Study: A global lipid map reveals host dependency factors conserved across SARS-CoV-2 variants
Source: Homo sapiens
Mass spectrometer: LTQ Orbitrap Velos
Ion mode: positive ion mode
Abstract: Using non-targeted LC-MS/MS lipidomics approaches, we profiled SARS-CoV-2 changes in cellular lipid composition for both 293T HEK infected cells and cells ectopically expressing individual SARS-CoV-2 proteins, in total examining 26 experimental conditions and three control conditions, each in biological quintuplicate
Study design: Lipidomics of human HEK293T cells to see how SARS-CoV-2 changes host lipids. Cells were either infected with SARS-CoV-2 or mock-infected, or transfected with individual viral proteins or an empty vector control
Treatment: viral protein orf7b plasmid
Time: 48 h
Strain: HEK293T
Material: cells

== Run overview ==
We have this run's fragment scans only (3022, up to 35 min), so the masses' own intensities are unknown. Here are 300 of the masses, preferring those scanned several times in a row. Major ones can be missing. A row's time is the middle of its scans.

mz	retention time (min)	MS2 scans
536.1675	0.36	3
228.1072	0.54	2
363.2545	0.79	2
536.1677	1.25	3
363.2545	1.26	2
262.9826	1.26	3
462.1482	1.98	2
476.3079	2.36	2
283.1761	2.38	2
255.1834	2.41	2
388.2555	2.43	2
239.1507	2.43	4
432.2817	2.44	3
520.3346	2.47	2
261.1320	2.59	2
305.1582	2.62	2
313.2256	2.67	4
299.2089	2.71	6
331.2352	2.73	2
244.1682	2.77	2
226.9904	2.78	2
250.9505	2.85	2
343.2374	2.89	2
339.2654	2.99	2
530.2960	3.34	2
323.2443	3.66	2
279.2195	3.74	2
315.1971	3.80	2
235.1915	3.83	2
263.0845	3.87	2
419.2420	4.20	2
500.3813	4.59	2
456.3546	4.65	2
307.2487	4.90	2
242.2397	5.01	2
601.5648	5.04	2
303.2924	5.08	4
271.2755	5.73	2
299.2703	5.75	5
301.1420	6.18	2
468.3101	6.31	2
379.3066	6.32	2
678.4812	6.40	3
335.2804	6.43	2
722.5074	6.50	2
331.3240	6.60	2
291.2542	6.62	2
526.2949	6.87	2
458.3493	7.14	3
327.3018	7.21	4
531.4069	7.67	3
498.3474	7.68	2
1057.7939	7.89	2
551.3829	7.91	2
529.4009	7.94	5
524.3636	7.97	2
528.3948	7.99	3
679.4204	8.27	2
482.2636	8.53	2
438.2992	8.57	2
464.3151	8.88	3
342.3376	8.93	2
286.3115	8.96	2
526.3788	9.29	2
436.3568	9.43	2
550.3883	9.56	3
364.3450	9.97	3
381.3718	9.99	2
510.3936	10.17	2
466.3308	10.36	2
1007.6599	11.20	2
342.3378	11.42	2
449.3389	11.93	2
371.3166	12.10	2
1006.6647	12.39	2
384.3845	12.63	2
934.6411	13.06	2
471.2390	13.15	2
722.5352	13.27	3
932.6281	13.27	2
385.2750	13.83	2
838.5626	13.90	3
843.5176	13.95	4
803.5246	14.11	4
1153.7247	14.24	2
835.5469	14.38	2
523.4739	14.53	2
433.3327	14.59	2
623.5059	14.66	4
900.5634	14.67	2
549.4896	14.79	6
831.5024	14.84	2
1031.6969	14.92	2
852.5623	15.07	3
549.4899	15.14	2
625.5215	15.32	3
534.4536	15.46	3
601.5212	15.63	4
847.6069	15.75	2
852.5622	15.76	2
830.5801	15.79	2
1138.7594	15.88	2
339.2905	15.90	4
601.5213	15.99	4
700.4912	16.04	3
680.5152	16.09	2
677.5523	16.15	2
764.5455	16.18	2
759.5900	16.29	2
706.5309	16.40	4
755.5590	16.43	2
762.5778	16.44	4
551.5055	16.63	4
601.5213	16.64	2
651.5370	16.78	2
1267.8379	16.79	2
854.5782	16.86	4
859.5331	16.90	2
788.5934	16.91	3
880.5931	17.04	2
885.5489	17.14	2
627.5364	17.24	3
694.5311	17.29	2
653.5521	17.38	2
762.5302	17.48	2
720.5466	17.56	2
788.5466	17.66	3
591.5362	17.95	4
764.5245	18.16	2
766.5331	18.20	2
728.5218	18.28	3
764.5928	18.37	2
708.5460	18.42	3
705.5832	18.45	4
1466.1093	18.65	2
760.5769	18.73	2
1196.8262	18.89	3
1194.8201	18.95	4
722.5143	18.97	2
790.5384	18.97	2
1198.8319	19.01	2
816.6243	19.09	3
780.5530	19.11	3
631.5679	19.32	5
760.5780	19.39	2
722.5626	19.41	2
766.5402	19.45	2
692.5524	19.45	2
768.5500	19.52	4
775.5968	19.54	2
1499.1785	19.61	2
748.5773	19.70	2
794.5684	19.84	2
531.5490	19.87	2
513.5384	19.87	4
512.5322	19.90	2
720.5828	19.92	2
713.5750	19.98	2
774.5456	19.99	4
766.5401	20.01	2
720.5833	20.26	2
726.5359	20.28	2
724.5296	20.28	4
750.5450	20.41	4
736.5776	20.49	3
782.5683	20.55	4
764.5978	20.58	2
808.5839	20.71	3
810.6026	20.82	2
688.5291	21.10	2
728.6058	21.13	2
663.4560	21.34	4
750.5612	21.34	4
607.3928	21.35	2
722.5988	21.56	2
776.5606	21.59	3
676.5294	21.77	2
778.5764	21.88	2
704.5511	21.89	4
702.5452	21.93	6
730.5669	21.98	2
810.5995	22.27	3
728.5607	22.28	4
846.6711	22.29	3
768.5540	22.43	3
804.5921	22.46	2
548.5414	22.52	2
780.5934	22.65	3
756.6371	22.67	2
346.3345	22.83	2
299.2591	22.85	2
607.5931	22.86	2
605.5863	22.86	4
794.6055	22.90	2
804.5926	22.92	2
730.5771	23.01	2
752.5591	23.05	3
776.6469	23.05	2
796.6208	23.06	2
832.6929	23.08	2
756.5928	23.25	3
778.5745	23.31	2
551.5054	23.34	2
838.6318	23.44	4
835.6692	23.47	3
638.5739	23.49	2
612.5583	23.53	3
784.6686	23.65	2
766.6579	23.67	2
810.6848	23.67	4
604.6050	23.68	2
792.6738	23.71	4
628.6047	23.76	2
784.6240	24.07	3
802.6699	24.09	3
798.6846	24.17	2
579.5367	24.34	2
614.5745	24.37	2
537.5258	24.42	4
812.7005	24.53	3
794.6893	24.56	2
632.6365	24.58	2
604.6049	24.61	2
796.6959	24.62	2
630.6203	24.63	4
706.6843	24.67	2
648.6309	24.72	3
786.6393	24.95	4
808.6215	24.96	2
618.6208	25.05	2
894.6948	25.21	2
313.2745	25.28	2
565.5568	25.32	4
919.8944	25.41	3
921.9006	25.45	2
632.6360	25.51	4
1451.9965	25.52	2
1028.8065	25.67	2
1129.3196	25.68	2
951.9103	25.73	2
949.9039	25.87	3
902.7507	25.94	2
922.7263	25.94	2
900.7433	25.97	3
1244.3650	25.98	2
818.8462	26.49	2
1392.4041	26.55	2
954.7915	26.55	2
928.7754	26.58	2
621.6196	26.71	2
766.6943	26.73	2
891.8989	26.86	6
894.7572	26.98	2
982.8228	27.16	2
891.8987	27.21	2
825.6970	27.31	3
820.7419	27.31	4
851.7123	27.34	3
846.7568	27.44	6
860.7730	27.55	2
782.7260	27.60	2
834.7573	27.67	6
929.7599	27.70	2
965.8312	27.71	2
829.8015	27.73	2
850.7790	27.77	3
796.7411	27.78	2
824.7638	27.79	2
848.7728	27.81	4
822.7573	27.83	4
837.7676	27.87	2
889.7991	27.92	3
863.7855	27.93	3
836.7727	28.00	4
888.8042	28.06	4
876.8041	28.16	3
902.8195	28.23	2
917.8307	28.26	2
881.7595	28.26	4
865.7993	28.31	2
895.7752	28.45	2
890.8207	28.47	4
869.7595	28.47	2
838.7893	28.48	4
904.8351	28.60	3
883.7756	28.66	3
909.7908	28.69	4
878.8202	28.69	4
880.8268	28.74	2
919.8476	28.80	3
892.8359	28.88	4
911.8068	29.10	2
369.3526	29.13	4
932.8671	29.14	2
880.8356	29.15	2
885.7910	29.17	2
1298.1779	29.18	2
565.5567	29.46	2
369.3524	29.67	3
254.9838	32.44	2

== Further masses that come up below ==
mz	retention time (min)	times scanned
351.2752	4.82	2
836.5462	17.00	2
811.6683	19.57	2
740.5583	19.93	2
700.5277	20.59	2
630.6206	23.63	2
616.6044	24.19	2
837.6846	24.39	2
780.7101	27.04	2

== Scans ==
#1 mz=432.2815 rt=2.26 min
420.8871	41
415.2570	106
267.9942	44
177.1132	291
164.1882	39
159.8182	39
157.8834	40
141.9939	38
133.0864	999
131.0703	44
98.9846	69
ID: Likely Nonaethylene glycol, OCCOCCOCCOCCOCCOCCOCCOCCOCCO (C18H38O10, [M+NH4]+).
Chance of each structure for C18H38O10 [M+NH4]+:
Nonaethylene glycol, OCCOCCOCCOCCOCCOCCOCCOCCOCCO, p=0.90
other, p=0.10
Assigned peaks:
131.0703 C6H11O3+
133.0864 C6H13O3+ from *CCOCCOCCO
177.1132 C8H17O4+ from *CCOCCOCCOCCO

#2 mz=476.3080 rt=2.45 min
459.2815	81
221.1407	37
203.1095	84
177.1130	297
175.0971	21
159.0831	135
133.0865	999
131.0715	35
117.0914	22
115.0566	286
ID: Best structure, with high confidence: decaethylene glycol, OCCOCCOCCOCCOCCOCCOCCOCCOCCOCCO (C20H42O11, [M+NH4]+). Likely class: Organooxygen compounds.
Chance of each structure for C20H42O11 [M+NH4]+:
decaethylene glycol, OCCOCCOCCOCCOCCOCCOCCOCCOCCOCCO, p=0.91
other, p=0.09
Assigned peaks:
133.0865 C6H13O3+ from *CCOCCOCCO
177.1130 C8H17O4+ from *CCOCCOCCOCCO
459.2815 C20H43O11+

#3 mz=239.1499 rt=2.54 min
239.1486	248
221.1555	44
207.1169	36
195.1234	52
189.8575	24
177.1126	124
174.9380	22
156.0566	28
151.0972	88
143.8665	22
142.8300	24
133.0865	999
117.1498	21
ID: Best structure, with high confidence: pentaethylene glycol, OCCOCCOCCOCCOCCO (C10H22O6, [M+H]+).
Chance of each structure for C10H22O6 [M+H]+:
pentaethylene glycol, OCCOCCOCCOCCOCCO, p=0.92
other, p=0.08
Assigned peaks:
133.0865 C6H13O3+ from *CCOCCOCCO
151.0972 C6H15O4+ from *OCCOCCOCCO
177.1126 C8H17O4+ from *CCOCCOCCOCCO
195.1234 C8H19O5+
239.1486 precursor

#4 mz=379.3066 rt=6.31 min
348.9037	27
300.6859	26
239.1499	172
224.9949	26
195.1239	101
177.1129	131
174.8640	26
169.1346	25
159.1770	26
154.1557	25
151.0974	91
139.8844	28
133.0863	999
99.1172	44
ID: [M+H]+ of C20H42O6; a weak lead is 2-[2-[2-[2-(2-decoxyethoxy)ethoxy]ethoxy]ethoxy]ethanol, CCCCCCCCCCOCCOCCOCCOCCOCCO or something close to it.
Assigned peaks:
99.1172 C7H15+
133.0863 C6H13O3+
151.0974 C6H15O4+
177.1129 C8H17O4+
195.1239 C8H19O5+
239.1499 C10H23O6+

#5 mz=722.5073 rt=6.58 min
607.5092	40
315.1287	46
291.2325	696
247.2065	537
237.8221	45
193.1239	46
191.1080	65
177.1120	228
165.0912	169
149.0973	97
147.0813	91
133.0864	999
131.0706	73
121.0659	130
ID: [M+NH4]+ of C37H68O12; a weak lead is CCCCCCCCCc1ccc(OCCOCCOCCOCCOCCOCCOCCOCCOCCOCCOCCO)cc1 or something close to it. Likely class: Phenol ethers.
Chance of each structure for C37H68O12 [M+NH4]+:
CCCCCCCCCc1ccc(OCCOCCOCCOCCOCCOCCOCCOCCOCCOCCOCCO)cc1, p=0.39
CCCCCCC(C)(C)c1ccc(OCCOCCOCCOCCOCCOCCOCCOCCOCCOCCOCCO)cc1, p=0.05
CCC(C)CCC(CC)c1ccc(OCCOCCOCCOCCOCCOCCOCCOCCOCCOCCOCCO)cc1, p=0.05
CCCCCC(C)(CC)c1ccc(OCCOCCOCCOCCOCCOCCOCCOCCOCCOCCOCCO)cc1, p=0.04
other, p=0.47
Assigned peaks:
121.0659 C8H9O+
131.0706 C6H11O3+
133.0864 C6H13O3+
147.0813 C10H11O+
149.0973 C10H13O+
165.0912 C10H13O2+
177.1120 C8H17O4+
191.1080 C12H15O2+
193.1239 C12H17O2+
247.2065 C17H27O+
291.2325 C19H31O2+

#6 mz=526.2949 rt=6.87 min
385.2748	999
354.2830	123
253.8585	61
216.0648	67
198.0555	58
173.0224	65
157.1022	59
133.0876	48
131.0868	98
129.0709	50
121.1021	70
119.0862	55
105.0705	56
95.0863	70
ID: LPE 22:6, C27H44NO7P, [M+H]+; lysophosphatidylethanolamine by its class-specific fragments.
Assigned peaks:
95.0863 C7H11+
105.0705 C8H9+
119.0862 C9H11+
121.1021 C9H13+
129.0709 C10H9+
131.0868 C10H11+
157.1022 C12H13+
173.0224 C3H10O6P+
198.0555 C12H8NO2+
216.0648 C5H15NO6P+
385.2748 C25H37O3+

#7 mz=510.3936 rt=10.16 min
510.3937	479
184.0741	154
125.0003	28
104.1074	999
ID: Probably LPC O-18:0, C26H56NO6P, as [M+H]+.
Assigned peaks:
104.1074 C5H14NO+
184.0741 C5H15NO4P+
510.3937 precursor

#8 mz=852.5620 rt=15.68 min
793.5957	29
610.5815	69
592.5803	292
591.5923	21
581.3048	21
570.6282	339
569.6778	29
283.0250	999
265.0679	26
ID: Tentatively the lipid PI 34:2 (C43H79O13P, [M+NH4]+). A better scan would help confirm this.

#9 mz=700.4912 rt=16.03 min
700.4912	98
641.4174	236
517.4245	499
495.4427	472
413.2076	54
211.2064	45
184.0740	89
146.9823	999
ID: Level 3: C36H72NO8P | [M+Na]+ | PC 28:0 or isomer.
Assigned peaks:
146.9823 C2H5NaO4P+
211.2064 C14H27O+
413.2076 C19H35NaO6P+
495.4427 C31H59O4+
517.4245 C31H58NaO4+
700.4912 precursor

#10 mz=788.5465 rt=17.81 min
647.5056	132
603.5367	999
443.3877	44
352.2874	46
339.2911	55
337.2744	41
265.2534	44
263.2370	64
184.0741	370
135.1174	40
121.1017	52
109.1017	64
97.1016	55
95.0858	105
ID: Level 3: PS 36:2 | C42H78NO10P | [M+H]+.
Assigned peaks:
95.0858 C7H11+
97.1016 C7H13+
109.1017 C8H13+
121.1017 C9H13+
135.1174 C10H15+
263.2370 C18H31O+
265.2534 C18H33O+
337.2744 C21H37O3+
339.2911 C21H39O3+
603.5367 C39H71O4+
647.5056 C39H70NO4P+•

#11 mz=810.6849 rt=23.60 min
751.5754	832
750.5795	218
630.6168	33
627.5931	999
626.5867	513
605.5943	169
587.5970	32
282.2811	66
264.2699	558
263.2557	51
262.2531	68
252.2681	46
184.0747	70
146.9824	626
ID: hexosylceramide; HexCer 18:1;O2/24:1; C48H91NO8; [M+H]+.
Assigned peaks:
262.2531 C18H32N+
264.2699 C18H34N+
282.2811 C18H36NO+
627.5931 C39H79O5+

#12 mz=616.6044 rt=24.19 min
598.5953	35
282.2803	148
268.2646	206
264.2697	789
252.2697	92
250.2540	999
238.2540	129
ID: Lipid: Cer 41:2;O2 (C41H79NO3, [M+H-H2O]+).
Assigned peaks:
238.2540 C16H32N+
250.2540 C17H32N+
252.2697 C17H34N+
264.2697 C18H34N+
268.2646 C17H34NO+
282.2803 C18H36NO+

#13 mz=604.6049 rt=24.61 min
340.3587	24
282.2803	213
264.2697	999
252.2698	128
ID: Cer 18:1;O2/22:0, C40H79NO3, [M+H-H2O]+; ceramide by its class-specific fragments.
Assigned peaks:
252.2698 C17H34N+
264.2697 C18H34N+
282.2803 C18H36NO+

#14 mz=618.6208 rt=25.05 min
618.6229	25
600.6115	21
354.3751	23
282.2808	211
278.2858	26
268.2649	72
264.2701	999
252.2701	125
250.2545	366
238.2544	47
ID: Cer 41:1;O2, C41H81NO3, [M+H-H2O]+; ceramide by its class-specific fragments. Only the total of carbons and double bonds is known.
Assigned peaks:
238.2544 C16H32N+
250.2545 C17H32N+
252.2701 C17H34N+
264.2701 C18H34N+
268.2649 C17H34NO+
282.2808 C18H36NO+
618.6229 precursor

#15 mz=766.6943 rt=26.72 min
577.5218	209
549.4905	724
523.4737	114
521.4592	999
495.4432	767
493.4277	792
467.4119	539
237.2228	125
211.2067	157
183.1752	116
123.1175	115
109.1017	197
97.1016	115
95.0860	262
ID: [M+NH4]+ of TG 44:1, C47H88O6 (rule-based lipid annotation). Sum composition; the individual chains are not resolved.
Assigned peaks:
95.0860 C7H11+
97.1016 C7H13+
109.1017 C8H13+
123.1175 C9H15+
183.1752 C12H23O+
211.2067 C14H27O+
237.2228 C16H29O+
467.4119 C29H55O4+
493.4277 C31H57O4+
495.4432 C31H59O4+
521.4592 C33H61O4+
523.4737 C33H63O4+
549.4905 C35H65O4+
577.5218 C37H69O4+

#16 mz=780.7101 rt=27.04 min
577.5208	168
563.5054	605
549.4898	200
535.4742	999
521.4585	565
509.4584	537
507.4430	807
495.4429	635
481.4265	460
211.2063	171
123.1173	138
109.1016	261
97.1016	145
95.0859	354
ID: Lipid: TG 45:1 (C48H90O6, [M+NH4]+).
Assigned peaks:
95.0859 C7H11+
97.1016 C7H13+
109.1016 C8H13+
123.1173 C9H15+
211.2063 C14H27O+
481.4265 C30H57O4+
495.4429 C31H59O4+
507.4430 C32H59O4+
509.4584 C32H61O4+
521.4585 C33H61O4+
535.4742 C34H63O4+
549.4898 C35H65O4+
563.5054 C36H67O4+
577.5208 C37H69O4+

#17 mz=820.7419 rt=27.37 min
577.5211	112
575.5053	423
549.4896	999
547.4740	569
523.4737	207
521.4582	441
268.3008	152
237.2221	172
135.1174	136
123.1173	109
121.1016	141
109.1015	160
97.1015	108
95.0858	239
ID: triacylglycerol; TG 48:2; C51H94O6; [M+NH4]+.
Assigned peaks:
95.0858 C7H11+
97.1015 C7H13+
109.1015 C8H13+
121.1016 C9H13+
123.1173 C9H15+
135.1174 C10H15+
237.2221 C16H29O+
268.3008 C18H38N+
521.4582 C33H61O4+
523.4737 C33H63O4+
547.4740 C35H63O4+
549.4896 C35H65O4+
575.5053 C37H67O4+
577.5211 C37H69O4+

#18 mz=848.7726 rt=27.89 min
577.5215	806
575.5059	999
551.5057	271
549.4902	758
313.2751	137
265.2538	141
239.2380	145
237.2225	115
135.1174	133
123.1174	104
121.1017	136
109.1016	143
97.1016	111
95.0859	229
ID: [M+NH4]+ of TG 50:2, C53H98O6 (rule-based lipid annotation).
Assigned peaks:
95.0859 C7H11+
97.1016 C7H13+
109.1016 C8H13+
121.1017 C9H13+
123.1174 C9H15+
135.1174 C10H15+
237.2225 C16H29O+
239.2380 C16H31O+
265.2538 C18H33O+
313.2751 C19H37O3+
549.4902 C35H65O4+
551.5057 C35H67O4+
575.5059 C37H67O4+
577.5215 C37H69O4+

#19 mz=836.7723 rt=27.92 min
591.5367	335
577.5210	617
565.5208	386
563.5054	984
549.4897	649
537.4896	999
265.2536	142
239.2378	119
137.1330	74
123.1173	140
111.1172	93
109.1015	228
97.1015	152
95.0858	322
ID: [M+NH4]+ of TG 49:1, C52H98O6 (rule-based lipid annotation).
Assigned peaks:
95.0858 C7H11+
97.1015 C7H13+
109.1015 C8H13+
111.1172 C8H15+
123.1173 C9H15+
137.1330 C10H17+
239.2378 C16H31O+
265.2536 C18H33O+
537.4896 C34H65O4+
549.4897 C35H65O4+
563.5054 C36H67O4+
565.5208 C36H69O4+
577.5210 C37H69O4+
591.5367 C38H71O4+

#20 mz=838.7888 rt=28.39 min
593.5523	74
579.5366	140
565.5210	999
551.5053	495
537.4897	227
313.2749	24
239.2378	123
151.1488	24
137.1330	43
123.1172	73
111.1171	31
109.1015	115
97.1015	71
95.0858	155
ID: Lipid: TG 49:0 (C52H100O6, [M+NH4]+).
Assigned peaks:
95.0858 C7H11+
97.1015 C7H13+
109.1015 C8H13+
123.1172 C9H15+
137.1330 C10H17+
239.2378 C16H31O+
537.4897 C34H65O4+
551.5053 C35H67O4+
565.5210 C36H69O4+
579.5366 C37H71O4+
593.5523 C38H73O4+

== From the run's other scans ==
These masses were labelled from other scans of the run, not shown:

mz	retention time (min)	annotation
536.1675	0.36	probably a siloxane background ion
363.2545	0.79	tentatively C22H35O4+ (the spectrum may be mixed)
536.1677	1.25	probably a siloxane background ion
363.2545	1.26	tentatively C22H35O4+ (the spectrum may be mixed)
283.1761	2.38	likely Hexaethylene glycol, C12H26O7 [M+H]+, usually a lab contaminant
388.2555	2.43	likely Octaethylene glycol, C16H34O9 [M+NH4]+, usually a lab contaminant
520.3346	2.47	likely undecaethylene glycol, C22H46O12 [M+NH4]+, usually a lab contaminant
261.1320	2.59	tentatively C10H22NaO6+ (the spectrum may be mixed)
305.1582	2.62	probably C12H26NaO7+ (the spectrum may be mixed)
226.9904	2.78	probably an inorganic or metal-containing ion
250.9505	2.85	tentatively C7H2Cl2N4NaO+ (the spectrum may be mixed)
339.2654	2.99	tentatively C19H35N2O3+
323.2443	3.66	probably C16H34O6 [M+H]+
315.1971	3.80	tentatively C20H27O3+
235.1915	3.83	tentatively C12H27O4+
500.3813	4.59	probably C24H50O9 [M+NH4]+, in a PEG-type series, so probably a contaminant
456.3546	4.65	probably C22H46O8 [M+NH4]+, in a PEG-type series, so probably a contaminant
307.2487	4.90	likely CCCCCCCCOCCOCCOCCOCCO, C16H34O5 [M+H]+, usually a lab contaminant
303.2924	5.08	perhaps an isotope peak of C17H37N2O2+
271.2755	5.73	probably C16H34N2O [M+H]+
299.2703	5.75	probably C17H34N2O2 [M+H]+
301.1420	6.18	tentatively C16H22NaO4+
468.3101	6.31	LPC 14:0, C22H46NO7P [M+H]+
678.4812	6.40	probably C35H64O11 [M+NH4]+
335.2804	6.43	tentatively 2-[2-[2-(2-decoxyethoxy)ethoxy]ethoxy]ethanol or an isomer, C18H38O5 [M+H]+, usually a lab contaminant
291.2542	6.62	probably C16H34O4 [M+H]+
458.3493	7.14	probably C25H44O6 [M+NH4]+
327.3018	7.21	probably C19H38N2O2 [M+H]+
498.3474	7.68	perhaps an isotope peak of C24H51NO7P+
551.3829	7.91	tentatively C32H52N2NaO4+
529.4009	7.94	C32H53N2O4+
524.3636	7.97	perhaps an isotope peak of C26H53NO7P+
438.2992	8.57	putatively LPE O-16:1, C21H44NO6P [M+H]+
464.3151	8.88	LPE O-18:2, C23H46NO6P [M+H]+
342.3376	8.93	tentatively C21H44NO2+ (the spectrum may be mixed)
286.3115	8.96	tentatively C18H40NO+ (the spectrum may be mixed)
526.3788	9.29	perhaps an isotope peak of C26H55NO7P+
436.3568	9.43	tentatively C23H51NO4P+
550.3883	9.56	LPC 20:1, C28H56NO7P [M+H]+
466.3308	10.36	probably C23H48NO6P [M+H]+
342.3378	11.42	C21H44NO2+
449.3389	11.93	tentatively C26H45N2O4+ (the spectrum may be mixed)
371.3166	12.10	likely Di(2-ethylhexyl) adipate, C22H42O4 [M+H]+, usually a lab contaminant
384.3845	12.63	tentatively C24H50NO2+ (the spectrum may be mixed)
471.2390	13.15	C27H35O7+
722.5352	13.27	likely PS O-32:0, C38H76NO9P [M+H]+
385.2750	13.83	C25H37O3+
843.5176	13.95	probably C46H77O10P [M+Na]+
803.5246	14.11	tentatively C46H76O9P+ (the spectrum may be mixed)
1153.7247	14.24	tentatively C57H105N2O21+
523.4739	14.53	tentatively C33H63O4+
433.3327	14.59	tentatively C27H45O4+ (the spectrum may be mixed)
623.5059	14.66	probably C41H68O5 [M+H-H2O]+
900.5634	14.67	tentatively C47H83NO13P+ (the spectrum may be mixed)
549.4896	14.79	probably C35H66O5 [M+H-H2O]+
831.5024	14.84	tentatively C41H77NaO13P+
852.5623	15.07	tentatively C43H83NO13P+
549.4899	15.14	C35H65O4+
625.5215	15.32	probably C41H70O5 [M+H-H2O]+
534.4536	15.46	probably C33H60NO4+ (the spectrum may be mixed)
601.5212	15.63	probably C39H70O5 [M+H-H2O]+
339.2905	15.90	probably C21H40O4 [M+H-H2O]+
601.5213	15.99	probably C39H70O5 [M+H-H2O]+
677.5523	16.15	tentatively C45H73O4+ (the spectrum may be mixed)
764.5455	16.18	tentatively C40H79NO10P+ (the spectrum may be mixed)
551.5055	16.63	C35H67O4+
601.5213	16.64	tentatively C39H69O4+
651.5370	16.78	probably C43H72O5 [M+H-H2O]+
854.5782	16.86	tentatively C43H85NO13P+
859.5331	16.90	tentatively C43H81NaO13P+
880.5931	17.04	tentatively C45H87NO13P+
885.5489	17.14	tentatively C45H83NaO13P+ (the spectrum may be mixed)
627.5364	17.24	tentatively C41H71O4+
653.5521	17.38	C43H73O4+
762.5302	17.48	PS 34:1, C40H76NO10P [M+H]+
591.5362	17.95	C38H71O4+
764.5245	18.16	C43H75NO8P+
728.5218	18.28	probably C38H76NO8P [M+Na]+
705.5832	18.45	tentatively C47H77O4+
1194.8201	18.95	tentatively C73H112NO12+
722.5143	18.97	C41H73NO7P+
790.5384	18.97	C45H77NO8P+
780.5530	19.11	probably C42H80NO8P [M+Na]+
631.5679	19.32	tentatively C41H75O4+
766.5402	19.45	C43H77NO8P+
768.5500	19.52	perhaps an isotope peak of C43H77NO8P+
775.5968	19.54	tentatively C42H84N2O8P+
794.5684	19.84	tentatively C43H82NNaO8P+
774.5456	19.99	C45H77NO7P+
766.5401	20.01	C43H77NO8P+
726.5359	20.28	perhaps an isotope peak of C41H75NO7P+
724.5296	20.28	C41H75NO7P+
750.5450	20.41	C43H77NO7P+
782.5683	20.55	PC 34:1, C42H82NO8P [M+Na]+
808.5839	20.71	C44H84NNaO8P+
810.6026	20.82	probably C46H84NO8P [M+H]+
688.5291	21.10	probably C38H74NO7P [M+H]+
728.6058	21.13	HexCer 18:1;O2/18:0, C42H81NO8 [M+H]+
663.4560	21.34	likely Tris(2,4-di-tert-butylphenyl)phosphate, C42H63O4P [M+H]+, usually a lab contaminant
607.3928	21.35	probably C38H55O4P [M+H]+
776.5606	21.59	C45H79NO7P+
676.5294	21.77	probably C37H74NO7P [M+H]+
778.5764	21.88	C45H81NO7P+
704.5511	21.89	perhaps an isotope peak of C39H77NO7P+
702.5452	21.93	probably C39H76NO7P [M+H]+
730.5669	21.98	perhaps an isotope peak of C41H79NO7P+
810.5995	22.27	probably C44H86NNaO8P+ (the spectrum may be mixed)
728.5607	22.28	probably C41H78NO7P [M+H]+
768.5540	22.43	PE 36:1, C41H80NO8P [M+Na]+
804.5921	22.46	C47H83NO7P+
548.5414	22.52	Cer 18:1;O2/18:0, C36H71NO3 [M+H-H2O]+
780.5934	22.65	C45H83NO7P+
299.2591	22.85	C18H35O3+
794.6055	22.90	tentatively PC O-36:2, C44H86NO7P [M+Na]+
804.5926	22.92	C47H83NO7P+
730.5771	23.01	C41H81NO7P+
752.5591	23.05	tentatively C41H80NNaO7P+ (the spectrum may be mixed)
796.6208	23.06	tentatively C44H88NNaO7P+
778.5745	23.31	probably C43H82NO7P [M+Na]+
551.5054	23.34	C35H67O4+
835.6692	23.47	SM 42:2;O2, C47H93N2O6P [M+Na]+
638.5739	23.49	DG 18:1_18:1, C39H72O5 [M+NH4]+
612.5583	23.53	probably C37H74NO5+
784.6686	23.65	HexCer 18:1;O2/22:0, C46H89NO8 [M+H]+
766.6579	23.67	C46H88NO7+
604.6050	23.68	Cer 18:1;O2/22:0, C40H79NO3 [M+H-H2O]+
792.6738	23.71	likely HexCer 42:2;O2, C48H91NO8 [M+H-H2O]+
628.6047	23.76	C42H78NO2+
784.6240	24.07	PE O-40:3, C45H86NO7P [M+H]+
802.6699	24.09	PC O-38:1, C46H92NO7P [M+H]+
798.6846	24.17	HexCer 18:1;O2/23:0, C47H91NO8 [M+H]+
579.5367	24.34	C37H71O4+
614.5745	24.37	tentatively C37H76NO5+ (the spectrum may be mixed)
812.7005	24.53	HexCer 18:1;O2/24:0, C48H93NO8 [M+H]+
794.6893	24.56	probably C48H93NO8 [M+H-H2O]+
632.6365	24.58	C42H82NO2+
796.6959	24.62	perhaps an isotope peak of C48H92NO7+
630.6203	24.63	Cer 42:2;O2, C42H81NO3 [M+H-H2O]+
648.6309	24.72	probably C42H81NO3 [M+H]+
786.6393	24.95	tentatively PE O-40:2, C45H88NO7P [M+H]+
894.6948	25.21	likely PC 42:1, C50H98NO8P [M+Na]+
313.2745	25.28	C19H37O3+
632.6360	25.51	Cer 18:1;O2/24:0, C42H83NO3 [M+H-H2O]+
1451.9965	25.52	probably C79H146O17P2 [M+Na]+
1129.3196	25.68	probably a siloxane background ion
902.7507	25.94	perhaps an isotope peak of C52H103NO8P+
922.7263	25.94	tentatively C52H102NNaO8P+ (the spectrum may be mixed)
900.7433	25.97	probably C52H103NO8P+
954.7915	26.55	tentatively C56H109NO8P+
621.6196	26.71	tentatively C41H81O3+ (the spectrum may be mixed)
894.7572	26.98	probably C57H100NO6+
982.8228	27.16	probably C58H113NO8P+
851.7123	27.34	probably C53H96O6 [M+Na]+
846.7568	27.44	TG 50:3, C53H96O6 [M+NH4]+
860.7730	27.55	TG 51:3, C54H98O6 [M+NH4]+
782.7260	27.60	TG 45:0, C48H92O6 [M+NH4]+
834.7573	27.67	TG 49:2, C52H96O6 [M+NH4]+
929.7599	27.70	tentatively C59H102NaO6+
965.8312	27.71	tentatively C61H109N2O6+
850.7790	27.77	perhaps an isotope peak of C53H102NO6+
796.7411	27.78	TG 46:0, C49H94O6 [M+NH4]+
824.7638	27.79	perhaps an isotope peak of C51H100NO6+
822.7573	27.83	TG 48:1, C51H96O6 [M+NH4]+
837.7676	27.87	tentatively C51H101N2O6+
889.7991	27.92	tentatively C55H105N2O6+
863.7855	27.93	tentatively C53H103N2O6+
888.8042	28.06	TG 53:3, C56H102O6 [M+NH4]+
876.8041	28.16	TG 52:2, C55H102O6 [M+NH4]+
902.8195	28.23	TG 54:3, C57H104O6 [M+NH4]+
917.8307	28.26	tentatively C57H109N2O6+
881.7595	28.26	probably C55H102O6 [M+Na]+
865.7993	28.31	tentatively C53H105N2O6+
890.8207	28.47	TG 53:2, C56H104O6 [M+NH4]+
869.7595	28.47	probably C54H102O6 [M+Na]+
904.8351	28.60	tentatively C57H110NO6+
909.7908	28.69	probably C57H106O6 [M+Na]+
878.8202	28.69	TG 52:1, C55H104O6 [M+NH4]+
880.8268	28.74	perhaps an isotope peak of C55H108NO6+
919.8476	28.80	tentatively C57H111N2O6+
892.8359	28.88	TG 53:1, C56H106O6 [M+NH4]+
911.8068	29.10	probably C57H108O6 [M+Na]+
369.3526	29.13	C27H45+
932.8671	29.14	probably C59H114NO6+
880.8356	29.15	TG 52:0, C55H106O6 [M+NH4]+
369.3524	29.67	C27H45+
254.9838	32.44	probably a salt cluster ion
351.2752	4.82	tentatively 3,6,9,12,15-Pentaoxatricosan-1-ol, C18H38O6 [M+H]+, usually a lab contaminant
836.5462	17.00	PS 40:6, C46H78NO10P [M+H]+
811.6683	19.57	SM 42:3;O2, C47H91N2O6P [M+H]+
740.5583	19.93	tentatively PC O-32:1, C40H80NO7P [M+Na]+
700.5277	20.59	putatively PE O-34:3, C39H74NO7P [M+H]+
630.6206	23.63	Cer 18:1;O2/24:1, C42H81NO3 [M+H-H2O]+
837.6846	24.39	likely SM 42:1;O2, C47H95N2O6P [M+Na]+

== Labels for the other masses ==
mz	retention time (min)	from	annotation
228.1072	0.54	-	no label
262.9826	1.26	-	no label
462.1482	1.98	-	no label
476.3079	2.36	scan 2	decaethylene glycol, C20H42O11 [M+NH4]+, usually a lab contaminant
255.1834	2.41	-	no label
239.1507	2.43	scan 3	pentaethylene glycol, C10H22O6 [M+H]+, usually a lab contaminant
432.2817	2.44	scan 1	likely Nonaethylene glycol, C18H38O10 [M+NH4]+, usually a lab contaminant
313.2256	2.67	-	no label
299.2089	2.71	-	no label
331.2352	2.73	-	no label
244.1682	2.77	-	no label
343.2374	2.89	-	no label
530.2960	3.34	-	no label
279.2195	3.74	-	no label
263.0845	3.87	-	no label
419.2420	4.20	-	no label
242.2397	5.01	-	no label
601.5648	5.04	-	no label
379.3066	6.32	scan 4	tentatively 2-[2-[2-[2-(2-decoxyethoxy)ethoxy]ethoxy]ethoxy]ethanol or an isomer, C20H42O6 [M+H]+, usually a lab contaminant
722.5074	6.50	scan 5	tentatively CCCCCCCCCc1ccc(OCCOCCOCCOCCOCCOCCOCCOCCOCCOCCOCCO)cc1 or an isomer, C37H68O12 [M+NH4]+, usually a lab contaminant
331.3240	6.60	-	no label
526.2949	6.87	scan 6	LPE 22:6, C27H44NO7P [M+H]+
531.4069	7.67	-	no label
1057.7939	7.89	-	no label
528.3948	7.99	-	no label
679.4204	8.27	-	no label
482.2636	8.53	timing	probably [M+2Na-H]+ of the molecule that gives 438.2992 (putatively LPE O-16:1)
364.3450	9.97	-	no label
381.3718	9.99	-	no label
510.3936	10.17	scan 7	likely LPC O-18:0, C26H56NO6P [M+H]+
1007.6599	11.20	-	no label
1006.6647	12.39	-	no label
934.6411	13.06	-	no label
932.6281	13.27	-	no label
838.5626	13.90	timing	probably [M+NH4]+ of the molecule that gives 843.5176 (C46H77O10P)
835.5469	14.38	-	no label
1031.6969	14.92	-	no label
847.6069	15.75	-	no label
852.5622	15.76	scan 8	tentatively PI 34:2, C43H79O13P [M+NH4]+
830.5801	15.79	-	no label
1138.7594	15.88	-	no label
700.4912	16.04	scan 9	tentatively PC 28:0 or an isomer, C36H72NO8P [M+Na]+
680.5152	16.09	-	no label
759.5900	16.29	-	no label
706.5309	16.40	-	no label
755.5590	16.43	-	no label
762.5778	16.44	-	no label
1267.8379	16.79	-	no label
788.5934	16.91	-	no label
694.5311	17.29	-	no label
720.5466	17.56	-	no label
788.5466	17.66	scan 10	PS 36:2, C42H78NO10P [M+H]+
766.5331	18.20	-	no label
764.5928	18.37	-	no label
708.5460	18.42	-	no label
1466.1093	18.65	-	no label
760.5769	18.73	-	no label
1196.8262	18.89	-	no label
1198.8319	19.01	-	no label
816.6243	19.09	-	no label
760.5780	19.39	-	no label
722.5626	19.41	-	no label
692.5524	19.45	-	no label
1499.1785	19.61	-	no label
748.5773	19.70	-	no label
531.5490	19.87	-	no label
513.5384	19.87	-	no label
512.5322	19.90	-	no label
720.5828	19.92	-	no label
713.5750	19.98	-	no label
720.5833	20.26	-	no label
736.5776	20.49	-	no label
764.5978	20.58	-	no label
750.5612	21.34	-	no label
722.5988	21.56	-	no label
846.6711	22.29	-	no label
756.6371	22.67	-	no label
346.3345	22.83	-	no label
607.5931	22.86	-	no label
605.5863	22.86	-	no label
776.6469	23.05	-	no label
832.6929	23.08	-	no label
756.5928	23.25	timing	probably [M+H]+ of the molecule that gives 778.5745 (C43H82NO7P)
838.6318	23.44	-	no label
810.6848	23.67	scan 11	HexCer 18:1;O2/24:1, C48H91NO8 [M+H]+
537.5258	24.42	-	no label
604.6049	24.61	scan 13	Cer 18:1;O2/22:0, C40H79NO3 [M+H-H2O]+
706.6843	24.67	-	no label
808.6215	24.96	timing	probably [M+Na]+ of the molecule that gives 786.6393 (tentatively PE O-40:2)
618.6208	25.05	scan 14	Cer 41:1;O2, C41H81NO3 [M+H-H2O]+
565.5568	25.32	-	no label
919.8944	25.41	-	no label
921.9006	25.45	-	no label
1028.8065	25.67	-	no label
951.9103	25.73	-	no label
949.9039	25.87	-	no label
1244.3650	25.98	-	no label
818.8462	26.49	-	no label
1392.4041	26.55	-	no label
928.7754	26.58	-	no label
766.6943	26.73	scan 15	TG 44:1, C47H88O6 [M+NH4]+
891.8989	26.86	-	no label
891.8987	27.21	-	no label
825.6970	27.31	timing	probably [M+Na]+ of the molecule that gives 820.7419 (TG 48:2)
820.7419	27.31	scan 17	TG 48:2, C51H94O6 [M+NH4]+
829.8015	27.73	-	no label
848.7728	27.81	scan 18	TG 50:2, C53H98O6 [M+NH4]+
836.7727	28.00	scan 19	TG 49:1, C52H98O6 [M+NH4]+
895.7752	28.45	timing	probably [M+Na]+ of the molecule that gives 890.8207 (TG 53:2)
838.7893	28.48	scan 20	TG 49:0, C52H100O6 [M+NH4]+
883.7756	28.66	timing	probably [M+Na]+ of the molecule that gives 878.8202 (TG 52:1)
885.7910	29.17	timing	probably [M+Na]+ of the molecule that gives 880.8356 (TG 52:0)
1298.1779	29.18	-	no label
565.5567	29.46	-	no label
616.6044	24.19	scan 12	Cer 41:2;O2, C41H79NO3 [M+H-H2O]+
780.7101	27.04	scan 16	TG 45:1, C48H90O6 [M+NH4]+

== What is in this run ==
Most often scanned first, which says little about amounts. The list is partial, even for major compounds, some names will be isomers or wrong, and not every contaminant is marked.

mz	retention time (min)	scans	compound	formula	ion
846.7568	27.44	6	TG 50:3	C53H96O6	[M+NH4]+
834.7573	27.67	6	TG 49:2	C52H96O6	[M+NH4]+
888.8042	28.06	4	TG 53:3	C56H102O6	[M+NH4]+
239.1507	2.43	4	pentaethylene glycol, usually a lab contaminant	C10H22O6	[M+H]+
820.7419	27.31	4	TG 48:2	C51H94O6	[M+NH4]+
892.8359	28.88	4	TG 53:1	C56H106O6	[M+NH4]+
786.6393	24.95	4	tentatively PE O-40:2	C45H88NO7P	[M+H]+
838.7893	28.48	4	TG 49:0	C52H100O6	[M+NH4]+
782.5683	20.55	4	PC 34:1	C42H82NO8P	[M+Na]+
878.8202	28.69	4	TG 52:1	C55H104O6	[M+NH4]+
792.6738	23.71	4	likely HexCer 42:2;O2	C48H91NO8	[M+H-H2O]+
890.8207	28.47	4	TG 53:2	C56H104O6	[M+NH4]+
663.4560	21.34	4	likely Tris(2,4-di-tert-butylphenyl)phosphate, usually a lab contaminant	C42H63O4P	[M+H]+
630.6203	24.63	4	Cer 42:2;O2	C42H81NO3	[M+H-H2O]+
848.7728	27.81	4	TG 50:2	C53H98O6	[M+NH4]+
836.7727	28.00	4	TG 49:1	C52H98O6	[M+NH4]+
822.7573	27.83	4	TG 48:1	C51H96O6	[M+NH4]+
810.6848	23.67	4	HexCer 18:1;O2/24:1	C48H91NO8	[M+H]+
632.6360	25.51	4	Cer 18:1;O2/24:0	C42H83NO3	[M+H-H2O]+
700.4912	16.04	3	tentatively PC 28:0 or an isomer	C36H72NO8P	[M+Na]+
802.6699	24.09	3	PC O-38:1	C46H92NO7P	[M+H]+
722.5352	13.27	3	likely PS O-32:0	C38H76NO9P	[M+H]+
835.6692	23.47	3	SM 42:2;O2	C47H93N2O6P	[M+Na]+
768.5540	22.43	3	PE 36:1	C41H80NO8P	[M+Na]+
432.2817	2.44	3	likely Nonaethylene glycol, usually a lab contaminant	C18H38O10	[M+NH4]+
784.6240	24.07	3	PE O-40:3	C45H86NO7P	[M+H]+
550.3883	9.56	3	LPC 20:1	C28H56NO7P	[M+H]+
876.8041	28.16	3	TG 52:2	C55H102O6	[M+NH4]+
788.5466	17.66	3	PS 36:2	C42H78NO10P	[M+H]+
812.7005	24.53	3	HexCer 18:1;O2/24:0	C48H93NO8	[M+H]+
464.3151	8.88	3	LPE O-18:2	C23H46NO6P	[M+H]+
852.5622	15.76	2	tentatively PI 34:2	C43H79O13P	[M+NH4]+
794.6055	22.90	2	tentatively PC O-36:2	C44H86NO7P	[M+Na]+
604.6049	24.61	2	Cer 18:1;O2/22:0	C40H79NO3	[M+H-H2O]+
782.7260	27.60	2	TG 45:0	C48H92O6	[M+NH4]+
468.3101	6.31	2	LPC 14:0	C22H46NO7P	[M+H]+
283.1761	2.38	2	likely Hexaethylene glycol, usually a lab contaminant	C12H26O7	[M+H]+
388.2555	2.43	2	likely Octaethylene glycol, usually a lab contaminant	C16H34O9	[M+NH4]+
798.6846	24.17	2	HexCer 18:1;O2/23:0	C47H91NO8	[M+H]+
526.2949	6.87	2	LPE 22:6	C27H44NO7P	[M+H]+
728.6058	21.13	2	HexCer 18:1;O2/18:0	C42H81NO8	[M+H]+
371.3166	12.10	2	likely Di(2-ethylhexyl) adipate, usually a lab contaminant	C22H42O4	[M+H]+
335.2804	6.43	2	tentatively 2-[2-[2-(2-decoxyethoxy)ethoxy]ethoxy]ethanol or an isomer, usually a lab contaminant	C18H38O5	[M+H]+
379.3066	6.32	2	tentatively 2-[2-[2-[2-(2-decoxyethoxy)ethoxy]ethoxy]ethoxy]ethanol or an isomer, usually a lab contaminant	C20H42O6	[M+H]+
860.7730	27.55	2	TG 51:3	C54H98O6	[M+NH4]+
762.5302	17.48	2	PS 34:1	C40H76NO10P	[M+H]+
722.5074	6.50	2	tentatively CCCCCCCCCc1ccc(OCCOCCOCCOCCOCCOCCOCCOCCOCCOCCOCCO)cc1 or an isomer, usually a lab contaminant	C37H68O12	[M+NH4]+
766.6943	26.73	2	TG 44:1	C47H88O6	[M+NH4]+
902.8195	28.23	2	TG 54:3	C57H104O6	[M+NH4]+
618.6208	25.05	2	Cer 41:1;O2	C41H81NO3	[M+H-H2O]+
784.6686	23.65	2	HexCer 18:1;O2/22:0	C46H89NO8	[M+H]+
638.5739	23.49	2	DG 18:1_18:1	C39H72O5	[M+NH4]+
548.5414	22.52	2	Cer 18:1;O2/18:0	C36H71NO3	[M+H-H2O]+
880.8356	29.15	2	TG 52:0	C55H106O6	[M+NH4]+
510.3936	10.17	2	likely LPC O-18:0	C26H56NO6P	[M+H]+
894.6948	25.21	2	likely PC 42:1	C50H98NO8P	[M+Na]+
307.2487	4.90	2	likely CCCCCCCCOCCOCCOCCOCCO, usually a lab contaminant	C16H34O5	[M+H]+
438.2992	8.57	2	putatively LPE O-16:1	C21H44NO6P	[M+H]+
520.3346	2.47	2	likely undecaethylene glycol, usually a lab contaminant	C22H46O12	[M+NH4]+
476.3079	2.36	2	decaethylene glycol, usually a lab contaminant	C20H42O11	[M+NH4]+
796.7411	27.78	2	TG 46:0	C49H94O6	[M+NH4]+
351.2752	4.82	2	tentatively 3,6,9,12,15-Pentaoxatricosan-1-ol, usually a lab contaminant	C18H38O6	[M+H]+
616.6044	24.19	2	Cer 41:2;O2	C41H79NO3	[M+H-H2O]+
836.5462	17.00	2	PS 40:6	C46H78NO10P	[M+H]+
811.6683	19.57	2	SM 42:3;O2	C47H91N2O6P	[M+H]+
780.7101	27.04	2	TG 45:1	C48H90O6	[M+NH4]+
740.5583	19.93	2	tentatively PC O-32:1	C40H80NO7P	[M+Na]+
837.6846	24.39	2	likely SM 42:1;O2	C47H95N2O6P	[M+Na]+
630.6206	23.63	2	Cer 18:1;O2/24:1	C42H81NO3	[M+H-H2O]+
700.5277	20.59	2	putatively PE O-34:3	C39H74NO7P	[M+H]+